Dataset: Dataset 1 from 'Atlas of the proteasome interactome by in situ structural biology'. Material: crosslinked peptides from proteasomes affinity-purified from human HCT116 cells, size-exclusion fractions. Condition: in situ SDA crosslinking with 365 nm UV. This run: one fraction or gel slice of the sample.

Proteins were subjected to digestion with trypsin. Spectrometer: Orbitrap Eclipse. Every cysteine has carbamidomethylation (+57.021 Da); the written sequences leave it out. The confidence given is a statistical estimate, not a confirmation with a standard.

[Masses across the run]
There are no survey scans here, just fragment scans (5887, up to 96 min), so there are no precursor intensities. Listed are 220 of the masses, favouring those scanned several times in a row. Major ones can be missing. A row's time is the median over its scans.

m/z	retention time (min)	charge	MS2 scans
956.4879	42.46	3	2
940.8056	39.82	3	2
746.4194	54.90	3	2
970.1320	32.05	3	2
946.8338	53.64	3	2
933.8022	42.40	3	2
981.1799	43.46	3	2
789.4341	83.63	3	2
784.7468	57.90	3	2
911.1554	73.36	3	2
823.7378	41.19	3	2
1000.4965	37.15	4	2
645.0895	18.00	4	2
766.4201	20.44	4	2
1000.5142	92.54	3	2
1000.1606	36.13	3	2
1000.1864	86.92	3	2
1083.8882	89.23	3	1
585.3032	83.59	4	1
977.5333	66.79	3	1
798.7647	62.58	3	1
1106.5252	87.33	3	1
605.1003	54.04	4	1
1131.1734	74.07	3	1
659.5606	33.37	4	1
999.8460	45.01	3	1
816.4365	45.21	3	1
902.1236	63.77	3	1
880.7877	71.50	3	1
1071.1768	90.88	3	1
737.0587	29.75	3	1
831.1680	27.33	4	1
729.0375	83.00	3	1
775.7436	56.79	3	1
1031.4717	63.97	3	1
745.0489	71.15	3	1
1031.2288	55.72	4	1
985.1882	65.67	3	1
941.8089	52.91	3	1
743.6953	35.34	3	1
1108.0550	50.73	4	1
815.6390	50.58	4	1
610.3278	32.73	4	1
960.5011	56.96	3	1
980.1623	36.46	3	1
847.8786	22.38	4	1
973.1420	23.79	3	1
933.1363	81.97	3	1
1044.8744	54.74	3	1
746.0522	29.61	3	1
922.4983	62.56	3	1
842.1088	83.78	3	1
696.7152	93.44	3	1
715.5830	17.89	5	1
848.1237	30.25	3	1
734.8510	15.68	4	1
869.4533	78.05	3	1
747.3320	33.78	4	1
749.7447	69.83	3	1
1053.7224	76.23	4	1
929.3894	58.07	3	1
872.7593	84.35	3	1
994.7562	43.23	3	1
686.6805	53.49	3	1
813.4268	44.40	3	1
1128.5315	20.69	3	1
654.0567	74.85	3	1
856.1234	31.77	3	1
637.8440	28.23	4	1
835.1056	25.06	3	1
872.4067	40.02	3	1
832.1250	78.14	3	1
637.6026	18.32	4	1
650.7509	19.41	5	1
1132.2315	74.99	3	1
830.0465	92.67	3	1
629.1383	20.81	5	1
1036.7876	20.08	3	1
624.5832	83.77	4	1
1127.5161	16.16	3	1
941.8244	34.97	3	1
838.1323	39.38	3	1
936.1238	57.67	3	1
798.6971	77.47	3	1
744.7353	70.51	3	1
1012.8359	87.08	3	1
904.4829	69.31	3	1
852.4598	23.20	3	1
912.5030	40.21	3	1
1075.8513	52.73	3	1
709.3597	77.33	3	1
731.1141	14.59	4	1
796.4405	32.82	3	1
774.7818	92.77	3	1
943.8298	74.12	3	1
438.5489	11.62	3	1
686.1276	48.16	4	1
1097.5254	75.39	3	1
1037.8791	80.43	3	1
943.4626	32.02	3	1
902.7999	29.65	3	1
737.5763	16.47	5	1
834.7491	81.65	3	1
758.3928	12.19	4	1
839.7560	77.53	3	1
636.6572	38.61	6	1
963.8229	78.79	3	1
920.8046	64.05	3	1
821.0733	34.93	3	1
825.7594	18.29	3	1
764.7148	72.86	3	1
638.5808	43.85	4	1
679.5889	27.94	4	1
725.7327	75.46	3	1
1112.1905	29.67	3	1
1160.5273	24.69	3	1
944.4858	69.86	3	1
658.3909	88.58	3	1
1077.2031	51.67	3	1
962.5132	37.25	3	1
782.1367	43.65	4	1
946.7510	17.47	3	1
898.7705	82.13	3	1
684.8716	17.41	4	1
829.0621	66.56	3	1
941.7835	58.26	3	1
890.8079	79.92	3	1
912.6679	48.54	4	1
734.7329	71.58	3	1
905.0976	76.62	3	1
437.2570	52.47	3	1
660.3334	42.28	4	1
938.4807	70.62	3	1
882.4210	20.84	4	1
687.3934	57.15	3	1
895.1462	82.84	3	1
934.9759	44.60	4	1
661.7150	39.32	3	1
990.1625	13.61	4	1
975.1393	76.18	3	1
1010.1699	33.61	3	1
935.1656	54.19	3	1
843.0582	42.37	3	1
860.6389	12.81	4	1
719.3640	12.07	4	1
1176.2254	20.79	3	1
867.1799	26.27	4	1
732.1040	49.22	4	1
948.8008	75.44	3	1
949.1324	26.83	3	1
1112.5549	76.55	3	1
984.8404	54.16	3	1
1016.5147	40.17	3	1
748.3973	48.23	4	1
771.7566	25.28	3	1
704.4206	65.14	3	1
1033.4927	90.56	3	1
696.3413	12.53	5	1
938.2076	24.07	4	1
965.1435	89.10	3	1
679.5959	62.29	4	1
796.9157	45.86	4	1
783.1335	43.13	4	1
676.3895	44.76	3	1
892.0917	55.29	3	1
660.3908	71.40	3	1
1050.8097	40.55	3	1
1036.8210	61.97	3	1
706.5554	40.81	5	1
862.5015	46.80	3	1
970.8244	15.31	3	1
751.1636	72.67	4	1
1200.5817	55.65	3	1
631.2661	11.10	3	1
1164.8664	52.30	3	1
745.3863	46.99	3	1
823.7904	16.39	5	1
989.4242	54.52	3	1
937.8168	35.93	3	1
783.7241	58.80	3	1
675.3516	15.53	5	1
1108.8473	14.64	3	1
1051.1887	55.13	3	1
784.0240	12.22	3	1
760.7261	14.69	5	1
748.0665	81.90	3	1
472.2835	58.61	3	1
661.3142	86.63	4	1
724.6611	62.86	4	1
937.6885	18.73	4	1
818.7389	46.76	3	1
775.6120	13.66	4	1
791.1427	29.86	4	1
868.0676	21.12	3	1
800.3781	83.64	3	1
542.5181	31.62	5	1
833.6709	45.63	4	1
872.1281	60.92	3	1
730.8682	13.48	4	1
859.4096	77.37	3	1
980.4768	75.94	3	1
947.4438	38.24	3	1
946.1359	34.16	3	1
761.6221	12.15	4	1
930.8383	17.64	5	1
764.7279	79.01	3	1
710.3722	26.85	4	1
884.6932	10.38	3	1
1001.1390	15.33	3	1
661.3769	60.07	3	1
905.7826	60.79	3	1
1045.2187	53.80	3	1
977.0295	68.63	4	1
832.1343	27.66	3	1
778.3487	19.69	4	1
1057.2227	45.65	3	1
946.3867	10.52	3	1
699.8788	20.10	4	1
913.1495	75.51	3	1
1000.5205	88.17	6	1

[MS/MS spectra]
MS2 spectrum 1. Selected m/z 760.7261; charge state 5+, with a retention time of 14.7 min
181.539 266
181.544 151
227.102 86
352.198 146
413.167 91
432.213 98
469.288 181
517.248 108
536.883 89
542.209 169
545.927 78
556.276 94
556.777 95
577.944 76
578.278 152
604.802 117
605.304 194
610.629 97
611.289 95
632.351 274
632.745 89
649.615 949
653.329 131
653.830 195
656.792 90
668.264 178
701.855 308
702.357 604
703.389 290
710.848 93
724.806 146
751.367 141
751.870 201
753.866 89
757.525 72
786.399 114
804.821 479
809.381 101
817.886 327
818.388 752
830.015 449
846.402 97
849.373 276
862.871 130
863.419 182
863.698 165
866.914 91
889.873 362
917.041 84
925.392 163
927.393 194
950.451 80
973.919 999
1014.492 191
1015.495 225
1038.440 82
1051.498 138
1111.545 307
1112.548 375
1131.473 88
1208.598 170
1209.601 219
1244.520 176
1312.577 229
Possible sequences:
- RQALYACSTCTPEGEEPAGICLACSYECHGSHK (firm, 99%)
Labelled peaks:
181.539 266 n/a
181.544 151 n/a
227.102 86 internal PE
352.198 146 b6++
413.167 91 internal PEGE
432.213 98 b7++
469.288 181 b4
517.248 108 b9-H2O++
536.883 89 y13+++
542.209 169 internal PEGEE
545.927 78 n/a
556.276 94 n/a
556.777 95 n/a
577.944 76 n/a
578.278 152 n/a
604.802 117 n/a
605.304 194 n/a
610.629 97 n/a
611.289 95 n/a
632.351 274 b5
632.745 89 y10++
649.615 949 y17+++
653.329 131 n/a
653.830 195 n/a
656.792 90 b11++
668.264 178 y11++
701.855 308 n/a
702.357 604 n/a
703.389 290 b6
710.848 93 n/a
724.806 146 y12++
751.367 141 n/a
751.870 201 n/a
753.866 89 n/a
757.525 72 n/a
786.399 114 n/a
804.821 479 y13++
809.381 101 n/a
817.886 327 n/a
818.388 752 n/a
830.015 449 y22+++
846.402 97 n/a
849.373 276 n/a
862.871 130 b15++
863.419 182 b7
863.698 165 y23+++
866.914 91 n/a
889.873 362 y15++
917.041 84 y24+++
925.392 163 y16++
927.393 194 b16++
950.451 80 b8
973.919 999 y17++
1014.492 191 n/a
1015.495 225 n/a
1038.440 82 y18++
1051.498 138 b9
1111.545 307 n/a
1112.548 375 n/a
1131.473 88 y20++
1208.598 170 n/a
1209.601 219 n/a
1244.520 176 y22++
1312.577 229 b11

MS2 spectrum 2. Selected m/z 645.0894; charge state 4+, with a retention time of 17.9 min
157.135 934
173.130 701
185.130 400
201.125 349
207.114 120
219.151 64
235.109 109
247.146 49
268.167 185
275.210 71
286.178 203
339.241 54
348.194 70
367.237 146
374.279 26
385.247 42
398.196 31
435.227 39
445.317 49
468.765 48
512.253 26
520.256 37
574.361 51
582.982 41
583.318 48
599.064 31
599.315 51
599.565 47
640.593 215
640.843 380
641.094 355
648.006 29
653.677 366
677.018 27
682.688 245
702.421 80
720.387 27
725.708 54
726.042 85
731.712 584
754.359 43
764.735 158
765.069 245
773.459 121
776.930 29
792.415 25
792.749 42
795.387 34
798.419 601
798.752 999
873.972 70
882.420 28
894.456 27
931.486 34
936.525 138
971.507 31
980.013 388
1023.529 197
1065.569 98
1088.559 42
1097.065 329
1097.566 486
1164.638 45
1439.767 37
Possible sequences:
- AITVFSPDGHLFQVEYAQEAVKK (firm, 99%)
Labelled peaks:
157.135 934 a2
173.130 701 internal TV-CO
185.130 400 b2
201.125 349 internal TV
207.114 120 internal FS-CO
219.151 64 internal VF-CO
235.109 109 internal FS
247.146 49 internal VF
268.167 185 b3-H2O
275.210 71 y2
286.178 203 b3
339.241 54 n/a
348.194 70 internal TVF
367.237 146 b4-H2O
374.279 26 y3
385.247 42 b4
398.196 31 n/a
435.227 39 internal TVFS
445.317 49 y4
468.765 48 y8++
512.253 26 n/a
520.256 37 internal PDGHL
574.361 51 y5
582.982 41 y15+++
583.318 48 y15+++ iso1
599.064 31 y21++++
599.315 51 y21++++ iso1
599.565 47 y21++++ iso2
640.593 215 precursor-H2O++++
640.843 380 precursor-NH3++++
641.094 355 precursor-NH3++++ iso1
648.006 29 n/a
653.677 366 y17+++
677.018 27 n/a
682.688 245 y18+++
702.421 80 y6
720.387 27 y12++
725.708 54 n/a
726.042 85 n/a
731.712 584 y19+++
754.359 43 n/a
764.735 158 y20+++
765.069 245 y20+++ iso1
773.459 121 y7
776.930 29 y13++
792.415 25 n/a
792.749 42 n/a
795.387 34 n/a
798.419 601 y21+++
798.752 999 y21+++ iso1
873.972 70 y15++
882.420 28 n/a
894.456 27 n/a
931.486 34 y16++
936.525 138 y8
971.507 31 y17-NH3++
980.013 388 y17++
1023.529 197 y18++
1065.569 98 y9
1088.559 42 y19-NH3++
1097.065 329 y19++
1097.566 486 y19++ iso1
1164.638 45 y10
1439.767 37 y12

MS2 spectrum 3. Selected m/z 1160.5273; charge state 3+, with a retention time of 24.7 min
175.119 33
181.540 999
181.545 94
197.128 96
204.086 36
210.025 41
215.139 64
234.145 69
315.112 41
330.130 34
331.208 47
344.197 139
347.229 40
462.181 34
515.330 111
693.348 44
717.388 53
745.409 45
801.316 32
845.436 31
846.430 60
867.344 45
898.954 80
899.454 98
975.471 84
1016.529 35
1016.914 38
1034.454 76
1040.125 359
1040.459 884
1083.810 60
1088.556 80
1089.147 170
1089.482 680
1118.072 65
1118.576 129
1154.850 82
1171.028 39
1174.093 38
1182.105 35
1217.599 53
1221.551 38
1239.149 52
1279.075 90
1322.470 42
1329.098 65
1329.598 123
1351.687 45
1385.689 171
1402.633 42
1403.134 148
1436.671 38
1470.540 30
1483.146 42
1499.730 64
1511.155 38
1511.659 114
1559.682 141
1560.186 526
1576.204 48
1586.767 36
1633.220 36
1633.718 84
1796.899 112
Possible sequences:
- ITFPGCFTNTCCSHPLSNPAELEESDALGVR (firm, 99%)
Labelled peaks:
175.119 33 y1
181.540 999 n/a
181.545 94 n/a
197.128 96 b2-H2O
204.086 36 n/a
210.025 41 n/a
215.139 64 b2
234.145 69 n/a
315.112 41 internal PGC
330.130 34 n/a
331.208 47 y3
344.197 139 b3-H2O
347.229 40 n/a
462.181 34 internal FPGC
515.330 111 y5
693.348 44 y13++
717.388 53 y7
745.409 45 n/a
801.316 32 n/a
845.436 31 n/a
846.430 60 y8
867.344 45 n/a
898.954 80 y17++
899.454 98 y17++ iso1
975.471 84 y9
1016.529 35 n/a
1016.914 38 n/a
1034.454 76 n/a
1040.125 359 y28+++
1040.459 884 y28+++ iso1
1083.810 60 n/a
1088.556 80 y10
1089.147 170 y29+++
1089.482 680 n/a
1118.072 65 n/a
1118.576 129 n/a
1154.850 82 precursor-NH3+++
1171.028 39 y21++
1174.093 38 n/a
1182.105 35 n/a
1217.599 53 y11
1221.551 38 y22++
1239.149 52 n/a
1279.075 90 n/a
1322.470 42 n/a
1329.098 65 y24++
1329.598 123 y24++ iso1
1351.687 45 n/a
1385.689 171 y13
1402.633 42 y25++
1403.134 148 n/a
1436.671 38 n/a
1470.540 30 n/a
1483.146 42 n/a
1499.730 64 y14
1511.155 38 y27++
1511.659 114 y27++ iso1
1559.682 141 y28++
1560.186 526 n/a
1576.204 48 n/a
1586.767 36 y15
1633.220 36 y29++
1633.718 84 y29++ iso1
1796.899 112 y17

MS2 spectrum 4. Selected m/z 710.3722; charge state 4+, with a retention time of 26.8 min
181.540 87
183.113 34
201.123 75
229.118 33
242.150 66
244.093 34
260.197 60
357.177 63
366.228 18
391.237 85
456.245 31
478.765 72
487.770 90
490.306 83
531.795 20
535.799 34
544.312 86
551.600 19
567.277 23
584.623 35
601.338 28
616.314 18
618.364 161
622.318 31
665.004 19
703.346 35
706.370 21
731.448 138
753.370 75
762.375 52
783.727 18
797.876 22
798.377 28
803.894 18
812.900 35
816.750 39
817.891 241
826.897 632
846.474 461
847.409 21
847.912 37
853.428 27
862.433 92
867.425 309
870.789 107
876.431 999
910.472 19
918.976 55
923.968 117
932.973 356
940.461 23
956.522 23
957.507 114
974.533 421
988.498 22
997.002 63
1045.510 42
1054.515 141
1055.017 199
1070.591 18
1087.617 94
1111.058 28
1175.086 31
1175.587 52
Possible sequences:
- EVADEVTRPRPSGEEVLQDIQVMLK (good, 90%)
Labelled peaks:
181.540 87 n/a
183.113 34 n/a
201.123 75 a2
229.118 33 b2
242.150 66 internal LQ
244.093 34 internal QD
260.197 60 y2
357.177 63 internal LQD
366.228 18 y6++
391.237 85 y3
456.245 31 internal VLQD
478.765 72 y8-H2O++
487.770 90 y8++
490.306 83 y4
531.795 20 n/a
535.799 34 y9-NH3++
544.312 86 y9++
551.600 19 b15+++
567.277 23 n/a
584.623 35 b16+++
601.338 28 y5-NH3
616.314 18 n/a
618.364 161 y5
622.318 31 b17+++
665.004 19 b18+++
703.346 35 b19+++
706.370 21 n/a
731.448 138 y6
753.370 75 b14-H2O++
762.375 52 b14++
783.727 18 b21+++
797.876 22 n/a
798.377 28 n/a
803.894 18 n/a
812.900 35 n/a
816.750 39 b22+++
817.891 241 b15-H2O++
826.897 632 b15++
846.474 461 y7
847.409 21 n/a
847.912 37 n/a
853.428 27 n/a
862.433 92 n/a
867.425 309 b16-H2O++
870.789 107 y23+++
876.431 999 b16++
910.472 19 n/a
918.976 55 n/a
923.968 117 b17-H2O++
932.973 356 b17++
940.461 23 n/a
956.522 23 y8-H2O
957.507 114 y8-NH3
974.533 421 y8
988.498 22 b18-NH3++
997.002 63 b18++
1045.510 42 b19-H2O++
1054.515 141 b19++
1055.017 199 b19++ iso1
1070.591 18 y9-NH3
1087.617 94 y9
1111.058 28 b20++
1175.086 31 b21++
1175.587 52 b21++ iso1

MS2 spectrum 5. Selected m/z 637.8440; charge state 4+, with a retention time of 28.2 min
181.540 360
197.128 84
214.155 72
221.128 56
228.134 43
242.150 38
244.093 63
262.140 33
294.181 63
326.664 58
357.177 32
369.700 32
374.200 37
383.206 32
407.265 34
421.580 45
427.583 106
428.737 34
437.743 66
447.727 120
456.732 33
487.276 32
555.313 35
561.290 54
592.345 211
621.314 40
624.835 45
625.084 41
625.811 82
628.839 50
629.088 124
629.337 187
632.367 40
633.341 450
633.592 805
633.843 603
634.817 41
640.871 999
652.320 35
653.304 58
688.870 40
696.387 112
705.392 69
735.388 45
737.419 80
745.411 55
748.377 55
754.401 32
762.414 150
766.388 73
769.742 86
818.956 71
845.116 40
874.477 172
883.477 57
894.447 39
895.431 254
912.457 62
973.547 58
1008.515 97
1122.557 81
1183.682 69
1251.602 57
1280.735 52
Possible sequences:
- QLGFHSIELNEPPLVHTAASLFK (firm, 99%)
Labelled peaks:
181.540 360 n/a
197.128 84 n/a
214.155 72 a2
221.128 56 n/a
228.134 43 internal LN
242.150 38 b2
244.093 63 internal NE
262.140 33 n/a
294.181 63 y2
326.664 58 b6-H2O++
357.177 32 internal ELN
369.700 32 n/a
374.200 37 n/a
383.206 32 b7-H2O++
407.265 34 y3
421.580 45 n/a
427.583 106 y12+++
428.737 34 y8-H2O++
437.743 66 y8++
447.727 120 b8-H2O++
456.732 33 b8++
487.276 32 y9++
555.313 35 n/a
561.290 54 b10-H2O++
592.345 211 y11++
621.314 40 n/a
624.835 45 n/a
625.084 41 n/a
625.811 82 b11-H2O++
628.839 50 n/a
629.088 124 n/a
629.337 187 n/a
632.367 40 n/a
633.341 450 precursor-H2O++++
633.592 805 precursor-NH3++++
633.843 603 precursor-NH3++++ iso1
634.817 41 b11++
640.871 999 y12++
652.320 35 b6-H2O
653.304 58 b6-NH3
688.870 40 n/a
696.387 112 y13-H2O++
705.392 69 y13++
735.388 45 n/a
737.419 80 y7
745.411 55 n/a
748.377 55 n/a
754.401 32 n/a
762.414 150 y14++
766.388 73 b7-NH3
769.742 86 y21+++
818.956 71 y15++
845.116 40 n/a
874.477 172 y8
883.477 57 y16++
894.447 39 b8-H2O
895.431 254 b8-NH3
912.457 62 b8
973.547 58 y9
1008.515 97 b9-NH3
1122.557 81 b10-NH3
1183.682 69 y11
1251.602 57 b11-NH3
1280.735 52 y12

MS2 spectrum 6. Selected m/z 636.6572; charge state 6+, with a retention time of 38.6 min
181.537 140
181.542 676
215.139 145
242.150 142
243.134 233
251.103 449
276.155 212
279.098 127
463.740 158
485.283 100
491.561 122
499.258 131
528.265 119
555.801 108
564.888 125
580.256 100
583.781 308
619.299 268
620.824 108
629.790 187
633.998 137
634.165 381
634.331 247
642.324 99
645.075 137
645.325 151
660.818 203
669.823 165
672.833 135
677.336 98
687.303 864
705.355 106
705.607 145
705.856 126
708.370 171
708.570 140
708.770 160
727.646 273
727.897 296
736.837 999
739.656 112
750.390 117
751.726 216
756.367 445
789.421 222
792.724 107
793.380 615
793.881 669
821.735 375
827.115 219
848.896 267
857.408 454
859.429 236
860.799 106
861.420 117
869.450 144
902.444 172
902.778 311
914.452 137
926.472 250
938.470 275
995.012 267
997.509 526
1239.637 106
Possible sequences:
- DYIHINIGALELSANHNILQIVDVCHDVEKDEK (firm, 99%)
Labelled peaks:
181.537 140 n/a
181.542 676 n/a
215.139 145 internal LE-CO
242.150 142 internal LQ
243.134 233 internal LE
251.103 449 a2
276.155 212 y2
279.098 127 b2
463.740 158 b8++
485.283 100 n/a
491.561 122 y12+++
499.258 131 b9++
528.265 119 n/a
555.801 108 b10++
564.888 125 n/a
580.256 100 y9++
583.781 308 n/a
619.299 268 n/a
620.824 108 n/a
629.790 187 y10++
633.998 137 n/a
634.165 381 n/a
634.331 247 n/a
642.324 99 b5
645.075 137 n/a
645.325 151 n/a
660.818 203 n/a
669.823 165 n/a
672.833 135 n/a
677.336 98 n/a
687.303 864 y11++
705.355 106 n/a
705.607 145 n/a
705.856 126 n/a
708.370 171 n/a
708.570 140 n/a
708.770 160 n/a
727.646 273 n/a
727.897 296 n/a
736.837 999 y12++
739.656 112 n/a
750.390 117 n/a
751.726 216 n/a
756.367 445 b6
789.421 222 n/a
792.724 107 y20+++
793.380 615 y13++
793.881 669 y13++ iso1
821.735 375 y21+++
827.115 219 n/a
848.896 267 y14-NH3++
857.408 454 y14++
859.429 236 y22+++
860.799 106 n/a
861.420 117 n/a
869.450 144 b7
902.444 172 y23+++
902.778 311 y23+++ iso1
914.452 137 n/a
926.472 250 b8
938.470 275 b17++
995.012 267 b18++
997.509 526 b9
1239.637 106 b11

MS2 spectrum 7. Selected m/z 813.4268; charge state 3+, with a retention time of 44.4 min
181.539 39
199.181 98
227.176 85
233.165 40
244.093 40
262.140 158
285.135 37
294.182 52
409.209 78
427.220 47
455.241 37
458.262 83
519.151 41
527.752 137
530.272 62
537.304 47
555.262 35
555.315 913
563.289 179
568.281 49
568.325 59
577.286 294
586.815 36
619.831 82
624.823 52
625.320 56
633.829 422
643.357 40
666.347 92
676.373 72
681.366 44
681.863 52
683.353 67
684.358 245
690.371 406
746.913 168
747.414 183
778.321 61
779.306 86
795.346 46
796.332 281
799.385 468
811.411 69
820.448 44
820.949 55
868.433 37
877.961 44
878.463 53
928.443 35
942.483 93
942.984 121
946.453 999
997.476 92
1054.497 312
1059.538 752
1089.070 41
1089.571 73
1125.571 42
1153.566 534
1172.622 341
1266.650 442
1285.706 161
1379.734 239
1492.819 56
Possible sequences:
- FHGILDQGEGVLIIFDEPPVDK (firm, 99%)
Labelled peaks:
181.539 39 n/a
199.181 98 internal IL-CO
227.176 85 internal IL
233.165 40 n/a
244.093 40 internal DQ
262.140 158 y2
285.135 37 b2
294.182 52 internal PPV
409.209 78 internal PPVD
427.220 47 n/a
455.241 37 b4
458.262 83 y4
519.151 41 n/a
527.752 137 b10++
530.272 62 y9++
537.304 47 y5-H2O
555.262 35 n/a
555.315 913 y5
563.289 179 n/a
568.281 49 b11-H2O++
568.325 59 b5
577.286 294 b11++
586.815 36 y10++
619.831 82 n/a
624.823 52 b12-H2O++
625.320 56 b12-NH3++
633.829 422 b12++
643.357 40 y11++
666.347 92 y6-H2O
676.373 72 n/a
681.366 44 b13-H2O++
681.863 52 b13-NH3++
683.353 67 b6
684.358 245 y6
690.371 406 b13++
746.913 168 b14++
747.414 183 b14++ iso1
778.321 61 n/a
779.306 86 n/a
795.346 46 n/a
796.332 281 n/a
799.385 468 y7
811.411 69 b7
820.448 44 b15++
820.949 55 b15++ iso1
868.433 37 b8
877.961 44 b16++
878.463 53 y16++
928.443 35 y8-H2O
942.483 93 b17++
942.984 121 b17++ iso1
946.453 999 y8
997.476 92 b9
1054.497 312 b10
1059.538 752 y9
1089.070 41 b20++
1089.571 73 b20++ iso1
1125.571 42 a11
1153.566 534 b11
1172.622 341 y10
1266.650 442 b12
1285.706 161 y11
1379.734 239 b13
1492.819 56 b14

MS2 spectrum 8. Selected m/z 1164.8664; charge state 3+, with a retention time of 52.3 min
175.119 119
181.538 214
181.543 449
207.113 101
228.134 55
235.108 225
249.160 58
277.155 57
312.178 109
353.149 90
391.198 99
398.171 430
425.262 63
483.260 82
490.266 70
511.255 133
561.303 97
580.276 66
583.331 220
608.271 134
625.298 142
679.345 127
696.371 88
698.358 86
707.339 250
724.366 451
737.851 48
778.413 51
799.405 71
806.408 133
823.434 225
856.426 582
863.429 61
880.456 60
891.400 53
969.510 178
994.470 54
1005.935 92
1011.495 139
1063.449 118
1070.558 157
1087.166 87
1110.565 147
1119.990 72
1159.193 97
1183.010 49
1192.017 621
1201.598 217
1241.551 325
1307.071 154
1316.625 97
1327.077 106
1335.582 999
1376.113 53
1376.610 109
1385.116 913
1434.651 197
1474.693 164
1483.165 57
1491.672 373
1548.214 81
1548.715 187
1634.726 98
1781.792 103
Possible sequences:
- YAYLNVVGMVGSIDNDFCGTDMTIGTDSALHR (firm, 99%)
Labelled peaks:
175.119 119 y1
181.538 214 n/a
181.543 449 n/a
207.113 101 a2
228.134 55 internal LN
235.108 225 b2
249.160 58 internal YL-CO
277.155 57 internal YL
312.178 109 y2
353.149 90 n/a
391.198 99 y7-H2O++
398.171 430 b3
425.262 63 y3
483.260 82 a4
490.266 70 internal YLNV
511.255 133 b4
561.303 97 n/a
580.276 66 n/a
583.331 220 y5
608.271 134 b5-NH3
625.298 142 b5
679.345 127 n/a
696.371 88 a6
698.358 86 y6
707.339 250 b6-NH3
724.366 451 b6
737.851 48 y14++
778.413 51 n/a
799.405 71 y7
806.408 133 b7-NH3
823.434 225 b7
856.426 582 y8
863.429 61 b8-NH3
880.456 60 b8
891.400 53 y16++
969.510 178 y9
994.470 54 b9-NH3
1005.935 92 y18++
1011.495 139 b9
1063.449 118 y19++
1070.558 157 y10
1087.166 87 n/a
1110.565 147 b10
1119.990 72 y20++
1159.193 97 precursor-NH3+++
1183.010 49 y22-H2O++
1192.017 621 y22++
1201.598 217 y11
1241.551 325 y23++
1307.071 154 y24++
1316.625 97 y12
1327.077 106 y25-NH3++
1335.582 999 y25++
1376.113 53 y26-H2O++
1376.610 109 y26-NH3++
1385.116 913 y26++
1434.651 197 y27++
1474.693 164 y14
1483.165 57 y28-NH3++
1491.672 373 y28++
1548.214 81 y29++
1548.715 187 y29++ iso1
1634.726 98 y15
1781.792 103 y16

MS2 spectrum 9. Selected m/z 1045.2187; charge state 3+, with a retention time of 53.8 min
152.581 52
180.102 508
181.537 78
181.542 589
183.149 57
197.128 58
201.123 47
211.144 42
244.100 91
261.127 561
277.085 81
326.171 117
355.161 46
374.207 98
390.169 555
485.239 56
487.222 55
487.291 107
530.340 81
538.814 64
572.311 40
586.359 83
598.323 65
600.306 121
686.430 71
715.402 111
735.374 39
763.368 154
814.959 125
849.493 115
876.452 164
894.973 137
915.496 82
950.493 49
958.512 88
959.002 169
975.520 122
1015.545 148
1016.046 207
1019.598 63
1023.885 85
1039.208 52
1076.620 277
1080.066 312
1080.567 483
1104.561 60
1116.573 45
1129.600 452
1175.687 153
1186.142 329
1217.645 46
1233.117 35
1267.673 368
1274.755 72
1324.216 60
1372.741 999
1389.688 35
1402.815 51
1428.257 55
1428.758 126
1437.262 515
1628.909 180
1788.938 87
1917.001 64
Possible sequences:
- LM[+15.9949]EPIYLVEIQCPEQVVGGIYGVLNRK (firm, 99%)
Labelled peaks:
152.581 52 n/a
180.102 508 n/a
181.537 78 n/a
181.542 589 n/a
183.149 57 internal PI-CO
197.128 58 b2-CH4SO
201.123 47 n/a
211.144 42 internal PI
244.100 91 n/a
261.127 561 b2
277.085 81 internal M[+15.9949]E
326.171 117 b3-CH4SO
355.161 46 internal PEQ
374.207 98 internal PIY
390.169 555 b3
485.239 56 n/a
487.222 55 b4
487.291 107 internal PIYL
530.340 81 y4
538.814 64 y10++
572.311 40 a5
586.359 83 internal PIYLV
598.323 65 n/a
600.306 121 b5
686.430 71 y6
715.402 111 internal PIYLVE
735.374 39 a6
763.368 154 b6
814.959 125 y15++
849.493 115 y7
876.452 164 b7
894.973 137 y16++
915.496 82 y24+++
950.493 49 y17-NH3++
958.512 88 y25+++
959.002 169 y17++
975.520 122 b8
1015.545 148 y18++
1016.046 207 y18++ iso1
1019.598 63 y9
1023.885 85 precursor-CH4SO+++
1039.208 52 precursor-H2O+++
1076.620 277 y10
1080.066 312 y19++
1080.567 483 y19++ iso1
1104.561 60 b9
1116.573 45 n/a
1129.600 452 y20++
1175.687 153 y11
1186.142 329 y21++
1217.645 46 b10
1233.117 35 n/a
1267.673 368 y22++
1274.755 72 y12
1324.216 60 y23++
1372.741 999 y24++
1389.688 35 n/a
1402.815 51 y13
1428.257 55 y25-H2O++
1428.758 126 y25-NH3++
1437.262 515 y25++
1628.909 180 y15
1788.938 87 y16
1917.001 64 y17

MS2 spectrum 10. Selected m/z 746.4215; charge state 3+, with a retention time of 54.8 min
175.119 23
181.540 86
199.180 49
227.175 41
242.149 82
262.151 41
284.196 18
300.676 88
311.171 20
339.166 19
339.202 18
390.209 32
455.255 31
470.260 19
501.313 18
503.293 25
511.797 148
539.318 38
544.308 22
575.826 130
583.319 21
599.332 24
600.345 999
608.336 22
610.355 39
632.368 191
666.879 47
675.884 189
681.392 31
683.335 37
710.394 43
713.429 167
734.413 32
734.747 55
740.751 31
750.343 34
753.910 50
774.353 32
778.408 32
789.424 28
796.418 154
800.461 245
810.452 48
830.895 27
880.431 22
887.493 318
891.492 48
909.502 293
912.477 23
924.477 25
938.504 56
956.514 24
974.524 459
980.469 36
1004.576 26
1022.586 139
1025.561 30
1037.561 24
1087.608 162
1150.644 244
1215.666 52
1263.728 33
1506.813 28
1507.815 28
Possible sequences:
- LLGPSAAADILQLSSSLPLQSR (firm, 99%)
Labelled peaks:
175.119 23 y1
181.540 86 n/a
199.180 49 a2
227.175 41 b2
242.149 82 internal LQ
262.151 41 y2
284.196 18 b3
300.676 88 y5++
311.171 20 n/a
339.166 19 n/a
339.202 18 internal PLQ
390.209 32 y3
455.255 31 n/a
470.260 19 internal DILQ
501.313 18 n/a
503.293 25 y4
511.797 148 n/a
539.318 38 b6
544.308 22 y10++
575.826 130 n/a
583.319 21 y5-NH3
599.332 24 y11-H2O++
600.345 999 y5
608.336 22 y11++
610.355 39 b7
632.368 191 n/a
666.879 47 n/a
675.884 189 n/a
681.392 31 b8
683.335 37 n/a
710.394 43 n/a
713.429 167 y6
734.413 32 n/a
734.747 55 n/a
740.751 31 precursor-NH3+++
750.343 34 n/a
753.910 50 n/a
774.353 32 n/a
778.408 32 b9-H2O
789.424 28 n/a
796.418 154 b9
800.461 245 y7
810.452 48 n/a
830.895 27 n/a
880.431 22 n/a
887.493 318 y8
891.492 48 b10-H2O
909.502 293 b10
912.477 23 n/a
924.477 25 n/a
938.504 56 n/a
956.514 24 y9-H2O
974.524 459 y9
980.469 36 n/a
1004.576 26 b11-H2O
1022.586 139 b11
1025.561 30 n/a
1037.561 24 n/a
1087.608 162 y10
1150.644 244 b12
1215.666 52 y11
1263.728 33 b13
1506.813 28 b16-H2O
1507.815 28 b16-H2O iso1

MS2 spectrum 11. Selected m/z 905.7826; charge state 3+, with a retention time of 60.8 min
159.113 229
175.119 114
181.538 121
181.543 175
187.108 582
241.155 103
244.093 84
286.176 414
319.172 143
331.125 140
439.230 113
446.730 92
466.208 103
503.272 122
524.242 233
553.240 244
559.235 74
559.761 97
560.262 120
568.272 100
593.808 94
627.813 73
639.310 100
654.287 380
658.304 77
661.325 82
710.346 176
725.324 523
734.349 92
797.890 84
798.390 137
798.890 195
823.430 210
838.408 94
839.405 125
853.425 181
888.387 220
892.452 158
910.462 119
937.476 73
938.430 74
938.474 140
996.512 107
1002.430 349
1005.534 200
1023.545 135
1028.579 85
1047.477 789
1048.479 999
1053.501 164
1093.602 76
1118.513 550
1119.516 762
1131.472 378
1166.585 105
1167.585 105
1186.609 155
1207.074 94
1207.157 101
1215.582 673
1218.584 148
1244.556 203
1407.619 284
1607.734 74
Possible sequences:
- SVVPGGGAVEAALSIYLENYATSM[+15.9949]GSR (firm, 99%)
Labelled peaks:
159.113 229 a2
175.119 114 y1
181.538 121 n/a
181.543 175 n/a
187.108 582 b2
241.155 103 n/a
244.093 84 n/a
286.176 414 b3
319.172 143 y3
331.125 140 n/a
439.230 113 internal PGGGAV
446.730 92 n/a
466.208 103 y4
503.272 122 n/a
524.242 233 n/a
553.240 244 y5
559.235 74 n/a
559.761 97 n/a
560.262 120 n/a
568.272 100 n/a
593.808 94 n/a
627.813 73 n/a
639.310 100 n/a
654.287 380 y6
658.304 77 n/a
661.325 82 y7-CH4SO
710.346 176 n/a
725.324 523 y7
734.349 92 n/a
797.890 84 n/a
798.390 137 n/a
798.890 195 n/a
823.430 210 n/a
838.408 94 n/a
839.405 125 n/a
853.425 181 n/a
888.387 220 y8
892.452 158 n/a
910.462 119 n/a
937.476 73 n/a
938.430 74 y9-CH4SO
938.474 140 n/a
996.512 107 n/a
1002.430 349 y9
1005.534 200 n/a
1023.545 135 n/a
1028.579 85 n/a
1047.477 789 n/a
1048.479 999 n/a
1053.501 164 n/a
1093.602 76 n/a
1118.513 550 n/a
1119.516 762 n/a
1131.472 378 y10
1166.585 105 n/a
1167.585 105 n/a
1186.609 155 n/a
1207.074 94 y24-NH3++
1207.157 101 n/a
1215.582 673 y24++
1218.584 148 n/a
1244.556 203 y11
1407.619 284 y12
1607.734 74 y14

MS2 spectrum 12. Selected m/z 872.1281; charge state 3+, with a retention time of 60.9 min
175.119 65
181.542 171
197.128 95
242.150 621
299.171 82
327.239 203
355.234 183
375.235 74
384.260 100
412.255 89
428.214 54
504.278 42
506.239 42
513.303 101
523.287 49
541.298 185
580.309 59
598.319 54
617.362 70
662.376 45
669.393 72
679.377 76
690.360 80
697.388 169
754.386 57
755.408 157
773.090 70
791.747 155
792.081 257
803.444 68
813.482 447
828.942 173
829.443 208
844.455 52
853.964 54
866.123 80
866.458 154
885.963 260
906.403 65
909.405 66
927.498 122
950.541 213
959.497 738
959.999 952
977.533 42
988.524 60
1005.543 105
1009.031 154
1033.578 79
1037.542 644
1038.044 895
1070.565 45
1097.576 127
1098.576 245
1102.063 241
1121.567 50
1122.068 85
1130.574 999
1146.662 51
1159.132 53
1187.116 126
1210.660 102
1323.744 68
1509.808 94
Possible sequences:
- AGLLGEGVFNFGELLM[+15.9949]HPVLESLR (firm, 99%)
Labelled peaks:
175.119 65 y1
181.542 171 n/a
197.128 95 internal PV
242.150 621 b3
299.171 82 n/a
327.239 203 a4
355.234 183 b4
375.235 74 y3
384.260 100 a5
412.255 89 b5
428.214 54 n/a
504.278 42 y4
506.239 42 n/a
513.303 101 a6
523.287 49 b6-H2O
541.298 185 b6
580.309 59 b7-H2O
598.319 54 b7
617.362 70 y5
662.376 45 y11++
669.393 72 a8
679.377 76 b8-H2O
690.360 80 n/a
697.388 169 b8
754.386 57 n/a
755.408 157 y13++
773.090 70 n/a
791.747 155 y21+++
792.081 257 y21+++ iso1
803.444 68 n/a
813.482 447 y7
828.942 173 y14++
829.443 208 y22+++
844.455 52 b9
853.964 54 y15-CH4SO++
866.123 80 precursor-H2O+++
866.458 154 precursor-NH3+++
885.963 260 y15++
906.403 65 n/a
909.405 66 n/a
927.498 122 y16-CH4SO++
950.541 213 y8
959.497 738 y16++
959.999 952 y16++ iso1
977.533 42 n/a
988.524 60 n/a
1005.543 105 y18-CH4SO++
1009.031 154 y17++
1033.578 79 y9-CH4SO
1037.542 644 y18++
1038.044 895 y18++ iso1
1070.565 45 n/a
1097.576 127 y9
1098.576 245 y20-CH4SO++
1102.063 241 y19++
1121.567 50 y20-H2O++
1122.068 85 y20-NH3++
1130.574 999 y20++
1146.662 51 y10-CH4SO
1159.132 53 n/a
1187.116 126 y21++
1210.660 102 y10
1323.744 68 y11
1509.808 94 y13

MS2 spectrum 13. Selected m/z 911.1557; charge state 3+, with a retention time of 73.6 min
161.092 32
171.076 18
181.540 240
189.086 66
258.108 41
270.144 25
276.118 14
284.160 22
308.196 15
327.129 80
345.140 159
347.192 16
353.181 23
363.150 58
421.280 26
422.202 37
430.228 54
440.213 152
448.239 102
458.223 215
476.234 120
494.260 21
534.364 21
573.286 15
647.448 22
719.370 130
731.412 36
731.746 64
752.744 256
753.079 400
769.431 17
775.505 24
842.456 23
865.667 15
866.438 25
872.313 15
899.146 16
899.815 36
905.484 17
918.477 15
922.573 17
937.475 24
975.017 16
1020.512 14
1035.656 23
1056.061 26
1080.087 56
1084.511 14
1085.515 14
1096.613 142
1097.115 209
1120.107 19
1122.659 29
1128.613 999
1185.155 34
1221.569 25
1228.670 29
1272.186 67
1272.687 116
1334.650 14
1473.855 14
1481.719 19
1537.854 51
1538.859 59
Possible sequences:
- TSSSIPPIILLQFLHM[+15.9949]AFPQFAEK (firm, 99%)
Labelled peaks:
161.092 32 a2
171.076 18 b2-H2O
181.540 240 n/a
189.086 66 b2
258.108 41 b3-H2O
270.144 25 n/a
276.118 14 b3
284.160 22 n/a
308.196 15 internal IPP
327.129 80 n/a
345.140 159 b4-H2O
347.192 16 y3
353.181 23 n/a
363.150 58 b4
421.280 26 internal IPPI
422.202 37 n/a
430.228 54 n/a
440.213 152 n/a
448.239 102 a5
458.223 215 b5-H2O
476.234 120 b5
494.260 21 y4
534.364 21 internal PPIIL
573.286 15 b6
647.448 22 internal PPIILL
719.370 130 y6
731.412 36 n/a
731.746 64 n/a
752.744 256 n/a
753.079 400 n/a
769.431 17 n/a
775.505 24 n/a
842.456 23 n/a
865.667 15 n/a
866.438 25 y7
872.313 15 n/a
899.146 16 n/a
899.815 36 n/a
905.484 17 precursor-NH3+++
918.477 15 y15++
922.573 17 n/a
937.475 24 y8
975.017 16 y16++
1020.512 14 y9-CH4SO
1035.656 23 n/a
1056.061 26 n/a
1080.087 56 y18++
1084.511 14 y9
1085.515 14 y9 iso1
1096.613 142 y19-CH4SO++
1097.115 209 y19-CH4SO++ iso1
1120.107 19 y19-NH3++
1122.659 29 n/a
1128.613 999 y19++
1185.155 34 y20++
1221.569 25 y10
1228.670 29 n/a
1272.186 67 y22++
1272.687 116 y22++ iso1
1334.650 14 y11
1473.855 14 n/a
1481.719 19 y12
1537.854 51 n/a
1538.859 59 n/a

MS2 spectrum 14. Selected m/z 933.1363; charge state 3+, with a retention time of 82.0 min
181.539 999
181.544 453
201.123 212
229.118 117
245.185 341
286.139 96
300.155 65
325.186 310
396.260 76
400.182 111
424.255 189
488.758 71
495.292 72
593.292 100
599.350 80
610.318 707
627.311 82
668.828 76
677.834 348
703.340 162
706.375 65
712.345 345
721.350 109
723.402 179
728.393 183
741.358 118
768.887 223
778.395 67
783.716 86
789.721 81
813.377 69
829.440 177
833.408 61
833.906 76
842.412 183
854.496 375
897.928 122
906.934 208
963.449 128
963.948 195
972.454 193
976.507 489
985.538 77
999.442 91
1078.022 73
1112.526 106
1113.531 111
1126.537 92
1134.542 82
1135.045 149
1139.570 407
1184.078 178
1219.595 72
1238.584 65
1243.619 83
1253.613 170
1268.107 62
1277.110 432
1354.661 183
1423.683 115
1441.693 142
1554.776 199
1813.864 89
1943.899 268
Possible sequences:
- TLRDIETFYNTSIEEMPLNVADLI (firm, 99%)
Labelled peaks:
181.539 999 n/a
181.544 453 n/a
201.123 212 internal SI
229.118 117 internal DI
245.185 341 y2
286.139 96 internal VAD
300.155 65 internal ADL
325.186 310 internal PLN
396.260 76 n/a
400.182 111 internal NVAD
424.255 189 internal PLNV
488.758 71 b8++
495.292 72 internal PLNVA
593.292 100 n/a
599.350 80 b5
610.318 707 internal PLNVAD
627.311 82 b10++
668.828 76 b11-H2O++
677.834 348 b11++
703.340 162 n/a
706.375 65 n/a
712.345 345 b12-H2O++
721.350 109 b12++
723.402 179 n/a
728.393 183 b6
741.358 118 n/a
768.887 223 b13-H2O++
778.395 67 n/a
783.716 86 n/a
789.721 81 n/a
813.377 69 n/a
829.440 177 b7
833.408 61 b14-H2O++
833.906 76 b14-NH3++
842.412 183 b14++
854.496 375 y8
897.928 122 b15-H2O++
906.934 208 b15++
963.449 128 b16-H2O++
963.948 195 b16-NH3++
972.454 193 b16++
976.507 489 b8
985.538 77 y9
999.442 91 n/a
1078.022 73 n/a
1112.526 106 n/a
1113.531 111 n/a
1126.537 92 n/a
1134.542 82 b19++
1135.045 149 b19++ iso1
1139.570 407 b9
1184.078 178 b20++
1219.595 72 b21++
1238.584 65 n/a
1243.619 83 y11
1253.613 170 b10
1268.107 62 b22-H2O++
1277.110 432 b22++
1354.661 183 b11
1423.683 115 b12-H2O
1441.693 142 b12
1554.776 199 b13
1813.864 89 n/a
1943.899 268 b16

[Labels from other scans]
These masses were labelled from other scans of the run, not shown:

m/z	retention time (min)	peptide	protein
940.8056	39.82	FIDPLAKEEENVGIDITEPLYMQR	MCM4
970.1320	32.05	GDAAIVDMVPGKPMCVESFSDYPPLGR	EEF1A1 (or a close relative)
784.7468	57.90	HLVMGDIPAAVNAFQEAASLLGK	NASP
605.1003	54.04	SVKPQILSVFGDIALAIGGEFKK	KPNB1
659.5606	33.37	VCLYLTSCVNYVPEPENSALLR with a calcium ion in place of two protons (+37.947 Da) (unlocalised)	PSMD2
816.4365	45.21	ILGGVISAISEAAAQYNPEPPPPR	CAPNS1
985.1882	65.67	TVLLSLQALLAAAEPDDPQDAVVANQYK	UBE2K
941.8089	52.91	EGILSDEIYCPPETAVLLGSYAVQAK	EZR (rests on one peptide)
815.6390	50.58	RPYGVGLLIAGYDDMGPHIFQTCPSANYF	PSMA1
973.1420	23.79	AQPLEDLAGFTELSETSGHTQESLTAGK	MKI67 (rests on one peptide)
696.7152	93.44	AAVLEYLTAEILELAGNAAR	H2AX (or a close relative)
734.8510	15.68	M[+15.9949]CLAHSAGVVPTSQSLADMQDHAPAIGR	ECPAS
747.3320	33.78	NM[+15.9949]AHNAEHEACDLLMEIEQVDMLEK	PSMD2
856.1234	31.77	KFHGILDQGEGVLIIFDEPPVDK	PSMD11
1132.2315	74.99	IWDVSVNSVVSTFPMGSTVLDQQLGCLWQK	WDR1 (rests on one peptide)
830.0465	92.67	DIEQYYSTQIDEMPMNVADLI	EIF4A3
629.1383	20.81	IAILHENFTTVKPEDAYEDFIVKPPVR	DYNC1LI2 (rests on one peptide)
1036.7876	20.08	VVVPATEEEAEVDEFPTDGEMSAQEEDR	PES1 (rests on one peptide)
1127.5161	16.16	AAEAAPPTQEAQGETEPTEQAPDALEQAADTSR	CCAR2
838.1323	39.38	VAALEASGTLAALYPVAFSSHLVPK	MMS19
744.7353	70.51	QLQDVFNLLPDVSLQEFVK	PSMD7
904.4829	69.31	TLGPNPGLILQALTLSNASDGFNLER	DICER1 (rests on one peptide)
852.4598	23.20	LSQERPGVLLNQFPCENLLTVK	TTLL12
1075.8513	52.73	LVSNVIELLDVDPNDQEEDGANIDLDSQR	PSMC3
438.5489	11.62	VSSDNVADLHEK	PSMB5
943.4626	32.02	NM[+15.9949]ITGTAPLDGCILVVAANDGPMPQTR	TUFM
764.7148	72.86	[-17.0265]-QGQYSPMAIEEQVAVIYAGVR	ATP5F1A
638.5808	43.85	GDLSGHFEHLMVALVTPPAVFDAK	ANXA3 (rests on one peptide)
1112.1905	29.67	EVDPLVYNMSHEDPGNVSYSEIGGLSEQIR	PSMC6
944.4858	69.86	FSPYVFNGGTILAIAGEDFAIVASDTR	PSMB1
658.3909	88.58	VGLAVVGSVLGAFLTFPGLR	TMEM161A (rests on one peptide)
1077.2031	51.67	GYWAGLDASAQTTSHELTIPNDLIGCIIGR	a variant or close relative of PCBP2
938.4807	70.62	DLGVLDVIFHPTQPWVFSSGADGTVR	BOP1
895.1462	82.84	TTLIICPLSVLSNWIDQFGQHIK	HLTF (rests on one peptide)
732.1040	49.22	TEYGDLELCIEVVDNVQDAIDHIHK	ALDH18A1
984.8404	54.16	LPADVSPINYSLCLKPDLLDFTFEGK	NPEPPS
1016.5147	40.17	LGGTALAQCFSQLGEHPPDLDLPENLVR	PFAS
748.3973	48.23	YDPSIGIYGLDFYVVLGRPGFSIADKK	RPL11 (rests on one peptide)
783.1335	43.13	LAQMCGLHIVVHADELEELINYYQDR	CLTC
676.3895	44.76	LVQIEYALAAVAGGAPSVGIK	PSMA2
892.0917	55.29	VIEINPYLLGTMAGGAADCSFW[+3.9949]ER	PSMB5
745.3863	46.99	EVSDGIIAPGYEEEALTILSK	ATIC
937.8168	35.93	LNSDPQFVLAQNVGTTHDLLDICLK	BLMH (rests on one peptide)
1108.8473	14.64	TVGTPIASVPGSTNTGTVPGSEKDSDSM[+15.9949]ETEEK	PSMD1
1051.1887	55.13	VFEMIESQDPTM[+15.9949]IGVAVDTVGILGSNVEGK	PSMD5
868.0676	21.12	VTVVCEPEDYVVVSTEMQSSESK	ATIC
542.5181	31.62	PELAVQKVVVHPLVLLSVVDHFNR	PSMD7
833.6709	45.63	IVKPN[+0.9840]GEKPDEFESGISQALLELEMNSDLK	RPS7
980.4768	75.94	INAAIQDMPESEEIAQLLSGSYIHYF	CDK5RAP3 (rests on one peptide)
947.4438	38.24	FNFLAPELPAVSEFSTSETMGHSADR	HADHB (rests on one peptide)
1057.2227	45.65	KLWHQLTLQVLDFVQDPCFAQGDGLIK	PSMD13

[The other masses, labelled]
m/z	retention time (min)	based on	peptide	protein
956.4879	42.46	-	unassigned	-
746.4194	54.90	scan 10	LLGPSAAADILQLSSSLPLQSR	HUWE1
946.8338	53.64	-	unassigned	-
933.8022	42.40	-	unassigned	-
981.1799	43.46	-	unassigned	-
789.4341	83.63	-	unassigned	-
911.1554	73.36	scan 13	TSSSIPPIILLQFLHM[+15.9949]AFPQFAEK	USP14
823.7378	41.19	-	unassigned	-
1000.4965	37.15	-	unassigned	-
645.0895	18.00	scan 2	AITVFSPDGHLFQVEYAQEAVKK	PSMA7 (or a close relative)
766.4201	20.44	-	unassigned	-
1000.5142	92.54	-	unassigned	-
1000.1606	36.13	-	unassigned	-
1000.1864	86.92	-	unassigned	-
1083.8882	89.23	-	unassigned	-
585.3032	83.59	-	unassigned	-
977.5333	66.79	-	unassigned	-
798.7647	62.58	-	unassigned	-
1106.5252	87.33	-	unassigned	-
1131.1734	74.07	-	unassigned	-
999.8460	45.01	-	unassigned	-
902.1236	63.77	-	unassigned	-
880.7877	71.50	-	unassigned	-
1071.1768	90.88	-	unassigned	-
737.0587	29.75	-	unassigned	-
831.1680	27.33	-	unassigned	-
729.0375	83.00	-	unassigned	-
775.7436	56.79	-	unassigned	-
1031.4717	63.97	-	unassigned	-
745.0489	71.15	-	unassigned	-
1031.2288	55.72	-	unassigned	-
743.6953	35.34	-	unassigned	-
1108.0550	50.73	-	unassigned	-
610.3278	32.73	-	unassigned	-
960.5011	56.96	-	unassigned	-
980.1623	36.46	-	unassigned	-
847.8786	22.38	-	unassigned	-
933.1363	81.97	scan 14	TLRDIETFYNTSIEEMPLNVADLI	EIF4A1
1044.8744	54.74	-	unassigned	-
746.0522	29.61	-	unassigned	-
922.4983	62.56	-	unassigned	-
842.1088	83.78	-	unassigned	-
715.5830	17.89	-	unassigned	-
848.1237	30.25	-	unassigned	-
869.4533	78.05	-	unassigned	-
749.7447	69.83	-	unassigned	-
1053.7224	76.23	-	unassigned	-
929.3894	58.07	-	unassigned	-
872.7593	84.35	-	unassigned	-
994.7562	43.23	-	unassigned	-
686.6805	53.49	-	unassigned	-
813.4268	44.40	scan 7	FHGILDQGEGVLIIFDEPPVDK	PSMD11
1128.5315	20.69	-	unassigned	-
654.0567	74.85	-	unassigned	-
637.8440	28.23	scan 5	QLGFHSIELNEPPLVHTAASLFK	PSMB6
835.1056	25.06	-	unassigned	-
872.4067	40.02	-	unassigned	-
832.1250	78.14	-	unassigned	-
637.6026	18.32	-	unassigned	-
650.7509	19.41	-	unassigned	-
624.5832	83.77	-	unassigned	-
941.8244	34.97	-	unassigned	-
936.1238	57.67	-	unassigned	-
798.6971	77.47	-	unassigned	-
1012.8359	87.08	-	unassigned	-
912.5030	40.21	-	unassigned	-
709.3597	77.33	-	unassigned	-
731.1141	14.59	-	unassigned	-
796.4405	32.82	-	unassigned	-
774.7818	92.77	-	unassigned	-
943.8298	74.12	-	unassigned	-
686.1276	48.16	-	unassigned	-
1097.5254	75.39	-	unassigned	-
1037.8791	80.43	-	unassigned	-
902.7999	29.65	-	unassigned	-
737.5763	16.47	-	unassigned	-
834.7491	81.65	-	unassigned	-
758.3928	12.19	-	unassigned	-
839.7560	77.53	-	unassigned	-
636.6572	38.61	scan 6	DYIHINIGALELSANHNILQIVDVCHDVEKDEK	DDX5
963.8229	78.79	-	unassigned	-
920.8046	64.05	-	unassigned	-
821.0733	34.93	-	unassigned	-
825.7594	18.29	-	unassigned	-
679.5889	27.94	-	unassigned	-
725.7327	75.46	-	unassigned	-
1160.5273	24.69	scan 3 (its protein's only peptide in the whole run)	ITFPGCFTNTCCSHPLSNPAELEESDALGVR	IDI1 (rests on one peptide)
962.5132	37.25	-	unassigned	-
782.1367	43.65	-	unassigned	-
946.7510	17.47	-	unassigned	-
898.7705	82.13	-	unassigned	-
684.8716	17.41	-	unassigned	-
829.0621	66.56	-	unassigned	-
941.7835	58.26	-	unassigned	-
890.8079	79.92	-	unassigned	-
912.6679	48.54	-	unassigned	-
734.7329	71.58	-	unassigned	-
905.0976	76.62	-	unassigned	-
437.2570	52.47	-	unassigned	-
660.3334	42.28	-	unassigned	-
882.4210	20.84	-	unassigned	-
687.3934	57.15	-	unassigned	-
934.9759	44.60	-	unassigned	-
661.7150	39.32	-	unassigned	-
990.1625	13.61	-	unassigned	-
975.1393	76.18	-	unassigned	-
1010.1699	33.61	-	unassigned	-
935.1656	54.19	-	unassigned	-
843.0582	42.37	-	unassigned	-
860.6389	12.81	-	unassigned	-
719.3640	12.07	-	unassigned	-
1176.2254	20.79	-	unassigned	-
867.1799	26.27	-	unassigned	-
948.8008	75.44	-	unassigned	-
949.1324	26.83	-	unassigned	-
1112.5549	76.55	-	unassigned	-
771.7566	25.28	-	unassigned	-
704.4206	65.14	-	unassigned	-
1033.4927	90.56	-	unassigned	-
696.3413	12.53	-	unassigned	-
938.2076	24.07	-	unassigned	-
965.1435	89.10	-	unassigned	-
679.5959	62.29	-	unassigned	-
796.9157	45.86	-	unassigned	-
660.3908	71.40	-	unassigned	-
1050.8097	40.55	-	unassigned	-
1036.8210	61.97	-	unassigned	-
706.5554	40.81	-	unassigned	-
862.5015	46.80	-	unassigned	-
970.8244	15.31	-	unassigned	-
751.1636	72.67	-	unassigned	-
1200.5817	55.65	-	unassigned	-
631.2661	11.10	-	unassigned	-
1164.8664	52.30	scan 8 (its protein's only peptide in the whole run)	YAYLNVVGMVGSIDNDFCGTDMTIGTDSALHR	PFKP (rests on one peptide)
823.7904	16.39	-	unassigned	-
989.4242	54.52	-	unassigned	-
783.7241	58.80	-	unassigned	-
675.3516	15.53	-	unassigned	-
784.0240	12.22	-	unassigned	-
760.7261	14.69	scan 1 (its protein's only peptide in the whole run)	RQALYACSTCTPEGEEPAGICLACSYECHGSHK	UBR7 (rests on one peptide)
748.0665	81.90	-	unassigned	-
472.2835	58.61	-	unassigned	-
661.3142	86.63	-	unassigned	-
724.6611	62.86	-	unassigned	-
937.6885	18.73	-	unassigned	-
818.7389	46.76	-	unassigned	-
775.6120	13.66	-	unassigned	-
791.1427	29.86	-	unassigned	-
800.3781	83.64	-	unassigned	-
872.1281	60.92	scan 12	AGLLGEGVFNFGELLM[+15.9949]HPVLESLR	PSMD13
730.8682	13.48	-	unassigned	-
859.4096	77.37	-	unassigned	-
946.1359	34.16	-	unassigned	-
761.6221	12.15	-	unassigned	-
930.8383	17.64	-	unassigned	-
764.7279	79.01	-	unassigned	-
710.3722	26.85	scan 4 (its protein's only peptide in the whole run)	EVADEVTRPRPSGEEVLQDIQVMLK	MCM5 (rests on one peptide)
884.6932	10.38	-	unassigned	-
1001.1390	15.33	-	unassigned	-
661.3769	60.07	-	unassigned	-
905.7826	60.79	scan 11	SVVPGGGAVEAALSIYLENYATSM[+15.9949]GSR	TCP1
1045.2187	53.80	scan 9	LM[+15.9949]EPIYLVEIQCPEQVVGGIYGVLNRK	EEF2
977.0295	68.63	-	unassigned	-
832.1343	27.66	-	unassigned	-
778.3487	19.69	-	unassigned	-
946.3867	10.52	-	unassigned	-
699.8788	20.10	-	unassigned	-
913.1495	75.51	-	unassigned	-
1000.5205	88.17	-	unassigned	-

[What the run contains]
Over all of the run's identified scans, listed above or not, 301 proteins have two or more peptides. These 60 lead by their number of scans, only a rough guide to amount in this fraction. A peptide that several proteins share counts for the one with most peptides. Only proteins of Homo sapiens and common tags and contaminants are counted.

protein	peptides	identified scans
26S proteasome non-ATPase regulatory subunit 2 (PSMD2, Q13200)	34	71
26S proteasome non-ATPase regulatory subunit 1 (PSMD1, Q99460)	22	55
26S proteasome regulatory subunit 6B (PSMC4, P43686)	25	35
Proteasome subunit beta type-7 (PSMB7, Q99436)	20	35
26S proteasome non-ATPase regulatory subunit 8 (PSMD8, P48556)	16	35
26S proteasome non-ATPase regulatory subunit 14 (PSMD14, O00487)	12	33
Proteasome activator complex subunit 4 (PSME4, Q14997)	18	29
Proteasome subunit alpha type-1 (PSMA1, P25786)	11	27
Proteasome subunit alpha type-4 (PSMA4, P25789)	12	25
Elongation factor 1-alpha 1 (EEF1A1, P68104) (or a close relative)	9	24
Fatty acid synthase (FASN, P49327)	16	21
26S proteasome non-ATPase regulatory subunit 3 (PSMD3, O43242)	11	21
26S proteasome non-ATPase regulatory subunit 7 (PSMD7, P51665)	9	19
26S proteasome regulatory subunit 10B (PSMC6, P62333)	7	19
Ubiquitin carboxyl-terminal hydrolase isozyme L5 (UCHL5, Q9Y5K5)	7	19
26S proteasome regulatory subunit 4 (PSMC1, P62191)	11	18
26S proteasome non-ATPase regulatory subunit 13 (PSMD13, Q9UNM6)	9	18
Actin, cytoplasmic 2 (ACTG1, P63261) (or a close relative)	9	17
Protease 1 (P15636, Achromobacter lyticus), a common contaminant	9	17
Clathrin heavy chain 1 (CLTC, Q00610)	14	16
26S proteasome non-ATPase regulatory subunit 5 (PSMD5, Q16401)	9	15
Acetyl-CoA carboxylase 1 (ACACA, Q13085)	11	14
26S proteasome regulatory subunit 6A (PSMC3, P17980)	10	14
Glyceraldehyde-3-phosphate dehydrogenase (GAPDH, P04406)	9	14
Fructose-bisphosphate aldolase A (ALDOA, P04075)	6	14
Proteasome subunit beta type-5 (PSMB5, P28074)	4	14
Elongation factor 2 (EEF2, P13639)	10	13
Proteasome subunit alpha type-6 (PSMA6, P60900)	9	13
Multifunctional protein CAD (CAD, P27708)	12	12
A-kinase anchor protein 12 (AKAP12, Q02952)	9	12
26S proteasome non-ATPase regulatory subunit 12 (PSMD12, O00232)	6	12
Tubulin beta chain (TUBB, P07437)	4	12
Ubiquitin-protein ligase E3C (UBE3C, Q15386)	9	11
X-ray repair cross-complementing protein 5 (XRCC5, P13010)	8	11
Ubiquitin carboxyl-terminal hydrolase 14 (USP14, P54578)	6	11
26S proteasome regulatory subunit 7 (PSMC2, P35998)	4	11
Proteasome subunit beta type-4 (PSMB4, P28070)	2	11
Cytoplasmic dynein 1 heavy chain 1 (DYNC1H1, Q14204)	10	10
Filamin-A (FLNA, P21333)	9	10
Proteasome subunit alpha type-5 (PSMA5, P28066)	6	10
Proteasome subunit alpha type-2 (PSMA2, P25787)	5	10
T-complex protein 1 subunit zeta (CCT6A, P40227)	5	10
Proteasome subunit beta type-2 (PSMB2, P49721)	5	10
Nucleophosmin (NPM1, P06748)	4	10
Proteasome subunit alpha type-7 (PSMA7, O14818) (or a close relative)	3	10
Transketolase (TKT, P29401)	8	9
Heterogeneous nuclear ribonucleoprotein U (HNRNPU, Q00839)	7	9
Proteasome adapter and scaffold protein ECM29 (ECPAS, Q5VYK3)	7	9
26S proteasome non-ATPase regulatory subunit 4 (PSMD4, P55036)	7	9
60 kDa heat shock protein, mitochondrial (HSPD1, P10809)	6	9
Proteasome subunit beta type-1 (PSMB1, P20618)	4	9
Stalled ribosome sensor GCN1 (GCN1, Q92616)	8	8
26S proteasome non-ATPase regulatory subunit 11 (PSMD11, O00231)	7	8
Neutral alpha-glucosidase AB (GANAB, Q14697)	6	8
Heat shock cognate 71 kDa protein (HSPA8, P11142)	6	8
T-complex protein 1 subunit epsilon (CCT5, P48643)	6	8
Interleukin enhancer-binding factor 2 (ILF2, Q12905)	6	8
Pyruvate kinase PKM (PKM, P14618)	6	8
26S proteasome regulatory subunit 8 (PSMC5, P62195)	5	8
Glucose-6-phosphate isomerase (GPI, P06744)	5	8